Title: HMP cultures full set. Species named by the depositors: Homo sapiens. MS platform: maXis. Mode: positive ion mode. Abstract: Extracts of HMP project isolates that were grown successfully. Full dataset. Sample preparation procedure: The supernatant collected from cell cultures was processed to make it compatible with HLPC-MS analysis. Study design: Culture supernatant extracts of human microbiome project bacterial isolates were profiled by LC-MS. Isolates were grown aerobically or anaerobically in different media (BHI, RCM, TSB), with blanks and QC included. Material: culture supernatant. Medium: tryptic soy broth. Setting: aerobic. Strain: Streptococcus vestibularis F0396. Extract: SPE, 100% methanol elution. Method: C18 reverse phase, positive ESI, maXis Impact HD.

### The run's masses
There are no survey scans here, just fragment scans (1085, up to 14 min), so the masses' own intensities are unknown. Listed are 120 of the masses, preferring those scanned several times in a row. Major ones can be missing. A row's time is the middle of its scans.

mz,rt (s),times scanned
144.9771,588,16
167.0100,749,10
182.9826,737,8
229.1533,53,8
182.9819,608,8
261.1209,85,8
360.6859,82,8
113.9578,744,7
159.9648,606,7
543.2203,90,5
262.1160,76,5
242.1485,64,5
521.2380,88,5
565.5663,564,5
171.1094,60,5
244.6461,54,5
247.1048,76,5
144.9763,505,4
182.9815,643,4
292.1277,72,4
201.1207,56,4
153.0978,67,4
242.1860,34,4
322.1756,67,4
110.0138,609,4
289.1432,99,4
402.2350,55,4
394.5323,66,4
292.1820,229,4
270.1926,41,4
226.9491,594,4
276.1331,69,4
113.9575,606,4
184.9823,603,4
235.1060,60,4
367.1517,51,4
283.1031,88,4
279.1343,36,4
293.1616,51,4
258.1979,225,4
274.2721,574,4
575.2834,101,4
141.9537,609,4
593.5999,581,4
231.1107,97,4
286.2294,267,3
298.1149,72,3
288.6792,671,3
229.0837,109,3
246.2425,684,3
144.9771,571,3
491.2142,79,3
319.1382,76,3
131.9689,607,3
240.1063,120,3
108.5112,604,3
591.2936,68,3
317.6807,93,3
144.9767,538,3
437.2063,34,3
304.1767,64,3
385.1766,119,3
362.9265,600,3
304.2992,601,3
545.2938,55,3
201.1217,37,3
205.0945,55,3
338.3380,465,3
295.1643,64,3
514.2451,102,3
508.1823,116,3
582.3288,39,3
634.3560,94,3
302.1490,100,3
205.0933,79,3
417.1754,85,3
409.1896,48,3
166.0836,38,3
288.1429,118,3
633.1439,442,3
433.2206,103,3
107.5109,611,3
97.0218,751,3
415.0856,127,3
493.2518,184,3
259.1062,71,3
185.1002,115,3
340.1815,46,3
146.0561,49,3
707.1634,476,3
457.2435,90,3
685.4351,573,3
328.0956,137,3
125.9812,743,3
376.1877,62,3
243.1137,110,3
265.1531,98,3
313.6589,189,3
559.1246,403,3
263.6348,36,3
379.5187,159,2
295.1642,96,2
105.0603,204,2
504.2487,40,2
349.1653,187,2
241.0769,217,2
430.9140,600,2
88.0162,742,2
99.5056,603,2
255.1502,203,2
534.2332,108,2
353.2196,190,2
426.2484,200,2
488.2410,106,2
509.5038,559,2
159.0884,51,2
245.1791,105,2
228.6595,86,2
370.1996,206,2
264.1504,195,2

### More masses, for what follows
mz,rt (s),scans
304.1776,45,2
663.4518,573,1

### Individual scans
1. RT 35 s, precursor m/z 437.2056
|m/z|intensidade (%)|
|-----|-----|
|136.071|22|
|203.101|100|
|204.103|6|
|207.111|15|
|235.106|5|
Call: Likely formula C20H28N4O7 ([M+H]+, ion C20H29N4O7+). Estimated probability 0.95.
Candidates for C20H28N4O7 [M+H]+, with the chance of each:
  CC(N)C(=O)NC(Cc1ccc(O)cc1)C(=O)N1CCCC1C(=O)NC(CO)C(=O)O (in silico), p=21%
  something else, p=79%
Peak assignments:
  235.106: C12H15N2O3+
  207.111: C11H15N2O2+
  203.101: C8H15N2O4+
  136.071: C3H10N3O3+

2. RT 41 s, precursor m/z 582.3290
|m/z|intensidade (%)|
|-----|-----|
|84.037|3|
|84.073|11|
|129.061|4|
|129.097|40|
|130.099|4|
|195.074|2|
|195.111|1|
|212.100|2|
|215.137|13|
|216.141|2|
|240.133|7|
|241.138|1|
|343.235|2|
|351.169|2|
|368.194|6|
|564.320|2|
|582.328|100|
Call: Likely formula C26H43N7O8 ([M+H]+, ion C26H44N7O8+).

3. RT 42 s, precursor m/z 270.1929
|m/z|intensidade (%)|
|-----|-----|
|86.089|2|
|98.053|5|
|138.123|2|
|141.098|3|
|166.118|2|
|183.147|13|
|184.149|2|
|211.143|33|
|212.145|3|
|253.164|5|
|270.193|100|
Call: Likely formula C12H23N5O2 ([M+H]+, ion C12H24N5O2+). Estimated probability 0.75. Class: Carboxylic acids and derivatives.
Candidates for C12H23N5O2 [M+H]+, with the chance of each:
  cyclo(L-Leu-Arg), CC(C)CC1NC(=O)C(CCCNC(=N)N)NC1=O, p=16%
  something else, p=84%
Peak assignments:
  270.193: precursor
  253.164: C12H21N4O2+ (loss of NH3)
  211.143: C11H19N2O2+ (loss of CH5N3)

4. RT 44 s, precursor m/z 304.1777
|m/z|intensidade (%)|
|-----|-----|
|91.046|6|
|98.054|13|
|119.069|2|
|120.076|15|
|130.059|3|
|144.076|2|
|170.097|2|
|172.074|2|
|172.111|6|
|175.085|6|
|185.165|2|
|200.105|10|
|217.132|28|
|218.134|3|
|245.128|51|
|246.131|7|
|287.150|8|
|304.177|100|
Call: [M+H]+ of C15H21N5O2; probably N=C(N)NCCCC1NC(=O)C(Cc2ccccc2)NC1=O or a near isomer. Estimated probability 0.76. Class: Carboxylic acids and derivatives.
Peak assignments:
  304.177: precursor
  287.150: C15H19N4O2+ (loss of NH3)
  245.128: C14H17N2O2+ (loss of CH5N3)
  217.132: C13H17N2O+ (loss of C2H5N3O)
  172.111: C12H14N+
  170.097: C12H12N+
  144.076: C5H10N3O2+
  120.076: C3H10N3O2+

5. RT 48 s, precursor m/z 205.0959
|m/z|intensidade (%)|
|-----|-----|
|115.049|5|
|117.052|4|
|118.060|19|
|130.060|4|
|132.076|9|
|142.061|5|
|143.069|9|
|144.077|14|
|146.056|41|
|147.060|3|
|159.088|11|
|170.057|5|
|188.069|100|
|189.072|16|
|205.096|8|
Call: Neutral formula C11H12N2O2 ([M+H]+); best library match Tryptophan, SMILES NC(Cc1c[nH]c2ccccc12)C(=O)O. Could also be O=C(O)CNCc1c[nH]c2ccccc12. Class: Indoles and derivatives.
Peak assignments:
  205.096: precursor
  188.069: C11H10NO2+ (loss of NH3)
  115.049: C4H7N2O2+ (loss of C7H6)

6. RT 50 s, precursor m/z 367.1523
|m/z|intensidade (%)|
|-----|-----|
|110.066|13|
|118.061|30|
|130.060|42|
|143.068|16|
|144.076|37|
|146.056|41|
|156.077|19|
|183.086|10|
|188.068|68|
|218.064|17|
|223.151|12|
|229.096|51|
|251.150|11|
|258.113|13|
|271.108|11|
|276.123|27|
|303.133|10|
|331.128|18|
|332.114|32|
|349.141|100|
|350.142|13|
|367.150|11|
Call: [M+H]+ of C17H22N2O7; probably 1-beta-D-Glucopyranosyl-L-tryptophan, NC(Cc1cn(C2OC(CO)C(O)C(O)C2O)c2ccccc12)C(=O)O or a near isomer. Estimated probability 0.82.
Peak assignments:
  367.150: precursor
  349.141: C17H21N2O6+ (loss of H2O)
  332.114: C17H18NO6+ (loss of H2O + NH3)
  331.128: C17H19N2O5+ (loss of 2 H2O)
  303.133: C16H19N2O4+ (loss of CH2O2 + H2O)
  276.123: C15H18NO4+ (loss of C2H5NO3)
  271.108: C15H15N2O3+
  258.113: C15H16NO3+
  229.096: C13H13N2O2+
  218.064: C8H12NO6+
  183.086: C6H15O6+

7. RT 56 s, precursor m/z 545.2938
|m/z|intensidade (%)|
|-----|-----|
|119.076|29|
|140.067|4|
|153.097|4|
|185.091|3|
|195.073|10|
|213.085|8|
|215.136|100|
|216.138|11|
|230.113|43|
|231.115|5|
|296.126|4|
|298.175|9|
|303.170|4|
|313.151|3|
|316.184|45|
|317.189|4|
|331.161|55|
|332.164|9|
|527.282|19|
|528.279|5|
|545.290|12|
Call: Likely formula C23H40N6O9 ([M+H]+, ion C23H41N6O9+). Estimated probability 0.98. Class: Carboxylic acids and derivatives.
Candidates for C23H40N6O9 [M+H]+, with the chance of each:
  CC(C)C(NC(=O)C1CCCN1C(=O)C(NC(=O)C(CCC(N)=O)NC(=O)C(N)C(C)O)C(C)O)C(=O)O (in silico), p=19%
  something else, p=81%
Peak assignments:
  545.290: precursor
  527.282: C23H39N6O8+ (loss of H2O)
  331.161: C13H23N4O6+
  298.175: C14H24N3O4+
  230.113: C9H16N3O4+
  195.073: C4H11N4O5+

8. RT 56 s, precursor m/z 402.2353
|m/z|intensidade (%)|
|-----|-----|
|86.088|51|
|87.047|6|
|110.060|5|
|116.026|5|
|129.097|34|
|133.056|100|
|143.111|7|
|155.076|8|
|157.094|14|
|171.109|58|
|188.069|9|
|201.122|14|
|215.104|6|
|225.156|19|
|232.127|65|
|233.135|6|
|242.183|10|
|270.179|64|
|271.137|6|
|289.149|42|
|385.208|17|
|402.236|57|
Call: Likely formula C17H31N5O6 ([M+H]+, ion C17H32N5O6+).

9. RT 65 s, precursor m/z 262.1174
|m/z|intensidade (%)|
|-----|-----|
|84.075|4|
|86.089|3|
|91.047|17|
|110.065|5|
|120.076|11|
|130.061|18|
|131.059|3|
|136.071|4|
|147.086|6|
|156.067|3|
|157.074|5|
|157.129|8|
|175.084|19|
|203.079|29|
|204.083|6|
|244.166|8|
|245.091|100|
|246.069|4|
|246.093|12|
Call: Likely formula C13H15N3O3 ([M+H]+, ion C13H16N3O3+). Estimated probability 0.85.
Peak assignments:
  245.091: C13H13N2O3+ (loss of NH3)
  130.061: C4H8N3O2+
  120.076: C3H10N3O2+

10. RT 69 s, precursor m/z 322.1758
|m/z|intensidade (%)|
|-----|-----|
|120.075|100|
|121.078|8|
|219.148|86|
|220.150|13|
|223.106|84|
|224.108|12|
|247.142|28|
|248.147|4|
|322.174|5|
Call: Likely formula C16H23N3O4 ([M+H]+, ion C16H24N3O4+). This scan alone may not settle the call. Estimated probability 0.91.
Candidates for C16H23N3O4 [M+H]+, with the chance of each:
  Phe-Val-Gly, CC(C)C(NC(=O)C(N)Cc1ccccc1)C(=O)NCC(=O)O, p=26%
  Phe-Gly-Val, CC(C)C(NC(=O)CNC(=O)C(N)Cc1ccccc1)C(=O)O, p=6%
  Val-Phe-Gly, CC(C)C(N)C(=O)NC(Cc1ccccc1)C(=O)NCC(=O)O, p=4%
  something else, p=64%
Peak assignments:
  322.174: precursor
  247.142: C14H19N2O2+ (loss of C2H5NO2)
  223.106: C11H15N2O3+ (loss of C5H9NO)
  219.148: C13H19N2O+

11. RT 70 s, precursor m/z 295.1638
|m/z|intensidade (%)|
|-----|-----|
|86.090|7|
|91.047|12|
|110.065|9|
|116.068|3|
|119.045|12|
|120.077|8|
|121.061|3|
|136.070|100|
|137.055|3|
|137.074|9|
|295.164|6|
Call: Likely formula C15H22N2O4 ([M+H]+, ion C15H23N2O4+). Much of the strong signal is not assigned to this ion.

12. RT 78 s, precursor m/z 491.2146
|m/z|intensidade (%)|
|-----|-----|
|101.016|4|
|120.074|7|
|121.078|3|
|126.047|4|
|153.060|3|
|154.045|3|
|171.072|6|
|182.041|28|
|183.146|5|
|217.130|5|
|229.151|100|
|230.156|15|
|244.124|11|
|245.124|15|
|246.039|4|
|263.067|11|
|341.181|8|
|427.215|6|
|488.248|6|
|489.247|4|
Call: Likely formula C20H34N4O8S ([M+H]+, ion C20H35N4O8S+).

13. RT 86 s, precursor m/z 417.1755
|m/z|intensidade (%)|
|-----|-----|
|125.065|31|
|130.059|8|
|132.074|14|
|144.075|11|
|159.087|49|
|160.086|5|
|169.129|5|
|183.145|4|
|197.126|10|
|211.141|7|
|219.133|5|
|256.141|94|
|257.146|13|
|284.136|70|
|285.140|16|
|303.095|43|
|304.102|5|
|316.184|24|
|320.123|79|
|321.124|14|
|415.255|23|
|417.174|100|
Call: [M+H]+ of C20H24N4O6; probably O=C(O)CC(NC(=O)C(Cc1c[nH]c2ccccc12)NC(=O)C1CCCN1)C(=O)O or a near isomer. Estimated probability 0.76.
Peak assignments:
  417.174: precursor
  320.123: C15H18N3O5+ (loss of C5H7NO)
  303.095: C15H15N2O5+
  256.141: C12H20N2O4+•
  219.133: C9H19N2O4+
  160.086: C9H10N3+
  159.087: C5H11N4O2+

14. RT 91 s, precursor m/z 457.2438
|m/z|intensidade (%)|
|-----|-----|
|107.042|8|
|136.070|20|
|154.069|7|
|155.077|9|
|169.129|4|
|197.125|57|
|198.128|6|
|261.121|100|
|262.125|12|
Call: Tentatively Mabetailiamide, CC(C)C1NC(=O)C2CCCN2C(=O)C(Cc2ccc(O)cc2)NC(=O)C2CCCN2C1=O or a related isomer (C24H32N4O5, [M+H]+). Estimated probability 0.59. Class: Carboxylic acids and derivatives.
Peak assignments:
  261.121: C14H17N2O3+
  197.125: C5H17N4O4+
  136.070: C3H10N3O3+

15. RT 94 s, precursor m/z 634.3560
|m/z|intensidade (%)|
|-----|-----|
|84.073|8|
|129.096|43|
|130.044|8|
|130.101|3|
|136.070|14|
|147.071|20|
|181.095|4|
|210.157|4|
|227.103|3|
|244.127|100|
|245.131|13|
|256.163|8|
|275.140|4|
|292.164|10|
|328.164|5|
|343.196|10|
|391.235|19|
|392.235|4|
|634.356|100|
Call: Likely formula C30H47N7O8 ([M+H]+, ion C30H48N7O8+). Estimated probability 0.94. Class: Carboxylic acids and derivatives.
Candidates for C30H47N7O8 [M+H]+, with the chance of each:
  CC(C)C(NC(=O)C(CCCCN)NC(=O)C(N)Cc1ccc(O)cc1)C(=O)N1CCCC1C(=O)NC(CCC(N)=O)C(=O)O (in silico), p=21%
  CC(C)C(NC(=O)C(Cc1ccc(O)cc1)NC(=O)C(N)CCCCN)C(=O)N1CCCC1C(=O)NC(CCC(N)=O)C(=O)O (in silico), p=4%
  something else, p=75%
Peak assignments:
  634.356: precursor
  343.196: C15H27N4O5+
  328.164: C18H22N3O3+
  292.164: C15H22N3O3+
  244.127: C10H18N3O4+
  210.157: C6H20N5O3+
  136.070: C3H10N3O3+

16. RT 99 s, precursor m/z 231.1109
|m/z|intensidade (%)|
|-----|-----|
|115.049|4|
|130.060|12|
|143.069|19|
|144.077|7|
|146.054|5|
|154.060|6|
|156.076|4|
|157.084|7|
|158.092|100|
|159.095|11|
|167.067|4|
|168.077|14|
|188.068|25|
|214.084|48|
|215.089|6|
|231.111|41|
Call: [M+H]+, C13H14N2O2, CC1NC(C(=O)O)Cc2c1[nH]c1ccccc21, Tetrahydroharman-3-carboxylic acid [level 2]. (Alkaloids and derivatives > Harmala alkaloids).
Peak assignments:
  231.111: precursor
  214.084: C13H12NO2+ (loss of NH3)

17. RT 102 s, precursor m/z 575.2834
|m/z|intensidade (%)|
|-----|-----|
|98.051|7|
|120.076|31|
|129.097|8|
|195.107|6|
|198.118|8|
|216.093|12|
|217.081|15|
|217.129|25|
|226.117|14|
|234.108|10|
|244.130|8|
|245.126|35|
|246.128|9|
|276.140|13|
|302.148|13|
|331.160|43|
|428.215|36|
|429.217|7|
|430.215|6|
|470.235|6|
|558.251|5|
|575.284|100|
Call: [M+H]+ of C27H38N6O8; probably NC(=O)CCC(NC(=O)C1CCCN1C(=O)C1CCCN1C(=O)C(N)Cc1ccccc1)C(=O)NC(CO)C(=O)O or a near isomer. Estimated probability 0.72. Class: Polypeptides.
Peak assignments:
  575.284: precursor
  558.251: C27H36N5O8+ (loss of NH3)
  331.160: C13H23N4O6+
  302.148: C16H20N3O3+
  234.108: C8H16N3O5+
  226.117: C10H16N3O3+
  217.129: C8H17N4O3+
  217.081: C8H13N2O5+
  195.107: C5H15N4O4+
  120.076: C3H10N3O2+

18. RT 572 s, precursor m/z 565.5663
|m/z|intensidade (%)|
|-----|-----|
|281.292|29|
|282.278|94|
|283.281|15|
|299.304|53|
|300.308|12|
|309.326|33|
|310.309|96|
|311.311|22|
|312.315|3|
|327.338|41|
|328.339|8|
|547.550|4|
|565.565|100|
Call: [M+H]+ of C36H72N2O2; probably N-[2-(hexadecanoylamino)ethyl]octadecanamide, CCCCCCCCCCCCCCCCCC(=O)NCCNC(=O)CCCCCCCCCCCCCCC or a near isomer. Estimated probability 0.73. Class: Fatty Acyls.
Peak assignments:
  565.565: precursor
  327.338: C20H43N2O+
  310.309: C20H40NO+
  309.326: C20H41N2+
  299.304: C18H39N2O+
  282.278: C18H36NO+
  281.292: C18H37N2+

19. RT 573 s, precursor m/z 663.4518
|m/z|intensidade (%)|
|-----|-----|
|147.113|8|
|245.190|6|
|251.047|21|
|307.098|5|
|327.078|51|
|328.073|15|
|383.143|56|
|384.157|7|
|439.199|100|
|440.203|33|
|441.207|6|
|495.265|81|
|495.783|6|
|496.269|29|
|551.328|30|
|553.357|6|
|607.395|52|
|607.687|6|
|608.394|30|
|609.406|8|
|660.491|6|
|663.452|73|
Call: [M+H]+ of C42H63O4P, probably Tris(2,4-di-tert-butylphenyl)phosphate, CC(C)(C)c1ccc(OP(=O)(Oc2ccc(C(C)(C)C)cc2C(C)(C)C)Oc2ccc(C(C)(C)C)cc2C(C)(C)C)c(C(C)(C)C)c1. Estimated probability 0.78. Class: Organic phosphoric acids and derivatives.
Candidates for C42H63O4P [M+H]+, with the chance of each:
  Tris(2,4-di-tert-butylphenyl)phosphate, CC(C)(C)c1ccc(OP(=O)(Oc2ccc(C(C)(C)C)cc2C(C)(C)C)Oc2ccc(C(C)(C)C)cc2C(C)(C)C)c(C(C)(C)C)c1, p=78%
  something else, p=22%
Peak assignments:
  663.452: precursor
  609.406: C38H58O4P+ (loss of C4H6)
  608.394: C38H57O4P+•
  551.328: C34H48O4P+
  495.265: C30H40O4P+
  439.199: C26H32O4P+
  245.190: C17H25O+

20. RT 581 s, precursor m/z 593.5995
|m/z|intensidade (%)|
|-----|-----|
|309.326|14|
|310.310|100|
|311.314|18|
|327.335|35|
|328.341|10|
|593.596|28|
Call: [M+H]+ of C38H76N2O2; probably CCCCCCCCCCCCCCCCCC(=O)NCCNC(=O)CCCCCCCCCCCCCCCCC or a near isomer. Estimated probability 0.74.
Peak assignments:
  593.596: precursor
  327.335: C20H43N2O+
  310.310: C20H40NO+
  309.326: C20H41N2+

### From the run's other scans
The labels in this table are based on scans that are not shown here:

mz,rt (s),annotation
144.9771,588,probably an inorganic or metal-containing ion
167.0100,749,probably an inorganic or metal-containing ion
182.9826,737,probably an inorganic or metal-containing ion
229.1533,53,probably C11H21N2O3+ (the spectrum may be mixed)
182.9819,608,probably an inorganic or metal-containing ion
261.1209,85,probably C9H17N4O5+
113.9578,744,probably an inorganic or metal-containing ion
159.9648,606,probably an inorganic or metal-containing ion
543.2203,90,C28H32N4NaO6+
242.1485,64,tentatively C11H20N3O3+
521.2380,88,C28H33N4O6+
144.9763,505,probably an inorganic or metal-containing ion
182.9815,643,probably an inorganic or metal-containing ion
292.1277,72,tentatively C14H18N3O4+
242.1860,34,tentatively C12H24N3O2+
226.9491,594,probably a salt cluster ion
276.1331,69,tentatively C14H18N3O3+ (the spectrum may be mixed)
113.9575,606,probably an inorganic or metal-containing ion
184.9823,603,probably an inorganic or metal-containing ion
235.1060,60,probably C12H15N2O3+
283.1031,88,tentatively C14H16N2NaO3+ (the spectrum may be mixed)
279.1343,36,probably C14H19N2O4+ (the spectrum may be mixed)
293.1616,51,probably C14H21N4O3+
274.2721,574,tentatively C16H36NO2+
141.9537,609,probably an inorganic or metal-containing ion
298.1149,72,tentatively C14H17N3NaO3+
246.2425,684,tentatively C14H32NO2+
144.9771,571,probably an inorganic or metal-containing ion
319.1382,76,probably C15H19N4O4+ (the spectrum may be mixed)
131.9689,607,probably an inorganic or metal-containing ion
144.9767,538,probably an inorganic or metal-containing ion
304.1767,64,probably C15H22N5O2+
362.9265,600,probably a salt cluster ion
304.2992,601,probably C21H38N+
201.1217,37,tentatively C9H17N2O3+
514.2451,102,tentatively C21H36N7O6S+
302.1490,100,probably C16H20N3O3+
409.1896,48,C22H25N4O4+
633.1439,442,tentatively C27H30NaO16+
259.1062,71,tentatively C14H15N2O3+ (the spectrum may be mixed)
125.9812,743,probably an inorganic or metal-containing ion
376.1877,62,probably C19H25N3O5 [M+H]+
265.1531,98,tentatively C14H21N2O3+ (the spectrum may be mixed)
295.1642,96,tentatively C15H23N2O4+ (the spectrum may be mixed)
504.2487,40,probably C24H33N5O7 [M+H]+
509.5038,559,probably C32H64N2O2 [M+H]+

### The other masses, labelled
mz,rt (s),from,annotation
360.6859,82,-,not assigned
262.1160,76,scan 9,probably C13H15N3O3 [M+H]+
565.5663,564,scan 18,"likely N-[2-(hexadecanoylamino)ethyl]octadecanamide or an isomer, C36H72N2O2 [M+H]+, usually a lab contaminant"
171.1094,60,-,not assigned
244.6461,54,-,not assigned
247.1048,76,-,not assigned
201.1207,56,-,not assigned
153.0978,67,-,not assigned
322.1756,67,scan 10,probably C16H23N3O4 [M+H]+
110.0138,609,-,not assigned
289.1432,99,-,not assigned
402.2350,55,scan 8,probably C17H31N5O6 [M+H]+
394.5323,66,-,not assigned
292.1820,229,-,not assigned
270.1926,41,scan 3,probably C12H23N5O2 [M+H]+
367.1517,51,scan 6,"likely 1-beta-D-Glucopyranosyl-L-tryptophan or an isomer, C17H22N2O7 [M+H]+"
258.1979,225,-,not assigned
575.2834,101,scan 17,"likely NC(=O)CCC(NC(=O)C1CCCN1C(=O)C1CCCN1C(=O)C(N)Cc1ccccc1)C(=O)NC(CO)C(=O)O or an isomer, C27H38N6O8 [M+H]+"
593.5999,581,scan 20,"likely CCCCCCCCCCCCCCCCCC(=O)NCCNC(=O)CCCCCCCCCCCCCCCCC or an isomer, C38H76N2O2 [M+H]+, usually a lab contaminant"
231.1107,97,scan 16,"putatively Tetrahydroharman-3-carboxylic acid, C13H14N2O2 [M+H]+"
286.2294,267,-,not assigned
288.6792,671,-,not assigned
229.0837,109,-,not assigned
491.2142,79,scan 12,probably C20H34N4O8S [M+H]+
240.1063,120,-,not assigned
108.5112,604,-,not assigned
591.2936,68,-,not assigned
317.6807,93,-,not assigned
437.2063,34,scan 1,probably C20H28N4O7 [M+H]+
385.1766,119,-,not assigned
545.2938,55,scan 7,probably C23H40N6O9 [M+H]+
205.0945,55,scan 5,"putatively Tryptophan or an isomer, C11H12N2O2 [M+H]+"
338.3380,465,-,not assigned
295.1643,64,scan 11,probably C15H22N2O4 [M+H]+ (the spectrum may be mixed)
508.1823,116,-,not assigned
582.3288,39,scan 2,probably C26H43N7O8 [M+H]+
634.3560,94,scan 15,probably C30H47N7O8 [M+H]+
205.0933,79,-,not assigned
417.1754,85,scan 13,"likely O=C(O)CC(NC(=O)C(Cc1c[nH]c2ccccc12)NC(=O)C1CCCN1)C(=O)O or an isomer, C20H24N4O6 [M+H]+"
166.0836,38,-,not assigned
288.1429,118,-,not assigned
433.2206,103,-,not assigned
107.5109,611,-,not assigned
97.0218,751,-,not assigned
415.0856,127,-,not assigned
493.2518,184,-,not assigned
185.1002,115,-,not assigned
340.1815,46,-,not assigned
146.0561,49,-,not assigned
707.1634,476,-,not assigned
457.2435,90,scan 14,"tentatively Mabetailiamide or an isomer, C24H32N4O5 [M+H]+"
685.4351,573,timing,"probably [M+Na]+ of the molecule that gives 663.4518 (likely Tris(2,4-di-tert-butylphenyl)phosphate), usually a lab contaminant"
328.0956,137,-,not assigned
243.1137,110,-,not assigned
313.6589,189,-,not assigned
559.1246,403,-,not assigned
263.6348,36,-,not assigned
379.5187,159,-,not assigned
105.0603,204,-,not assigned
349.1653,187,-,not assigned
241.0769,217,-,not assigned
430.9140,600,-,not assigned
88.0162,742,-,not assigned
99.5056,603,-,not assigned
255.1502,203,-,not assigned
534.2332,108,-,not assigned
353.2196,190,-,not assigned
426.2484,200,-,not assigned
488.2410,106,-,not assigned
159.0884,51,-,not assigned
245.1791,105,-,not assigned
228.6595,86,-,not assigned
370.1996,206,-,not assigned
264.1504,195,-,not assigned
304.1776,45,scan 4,"likely N=C(N)NCCCC1NC(=O)C(Cc2ccccc2)NC1=O or an isomer, C15H21N5O2 [M+H]+"
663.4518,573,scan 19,"likely Tris(2,4-di-tert-butylphenyl)phosphate, C42H63O4P [M+H]+, usually a lab contaminant"

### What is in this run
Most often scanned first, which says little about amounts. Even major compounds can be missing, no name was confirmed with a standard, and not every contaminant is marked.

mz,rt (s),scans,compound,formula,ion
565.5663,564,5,"likely N-[2-(hexadecanoylamino)ethyl]octadecanamide or an isomer, usually a lab contaminant",C36H72N2O2,[M+H]+
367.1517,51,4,likely 1-beta-D-Glucopyranosyl-L-tryptophan or an isomer,C17H22N2O7,[M+H]+
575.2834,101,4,likely NC(=O)CCC(NC(=O)C1CCCN1C(=O)C1CCCN1C(=O)C(N)Cc1ccccc1)C(=O)NC(CO)C(=O)O or an isomer,C27H38N6O8,[M+H]+
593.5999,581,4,"likely CCCCCCCCCCCCCCCCCC(=O)NCCNC(=O)CCCCCCCCCCCCCCCCC or an isomer, usually a lab contaminant",C38H76N2O2,[M+H]+
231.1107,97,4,putatively Tetrahydroharman-3-carboxylic acid,C13H14N2O2,[M+H]+
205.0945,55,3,putatively Tryptophan or an isomer,C11H12N2O2,[M+H]+
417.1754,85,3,likely O=C(O)CC(NC(=O)C(Cc1c[nH]c2ccccc12)NC(=O)C1CCCN1)C(=O)O or an isomer,C20H24N4O6,[M+H]+
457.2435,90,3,tentatively Mabetailiamide or an isomer,C24H32N4O5,[M+H]+
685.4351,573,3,"likely Tris(2,4-di-tert-butylphenyl)phosphate, usually a lab contaminant",C42H63O4P,probably [M+Na]+
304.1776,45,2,likely N=C(N)NCCCC1NC(=O)C(Cc2ccccc2)NC1=O or an isomer,C15H21N5O2,[M+H]+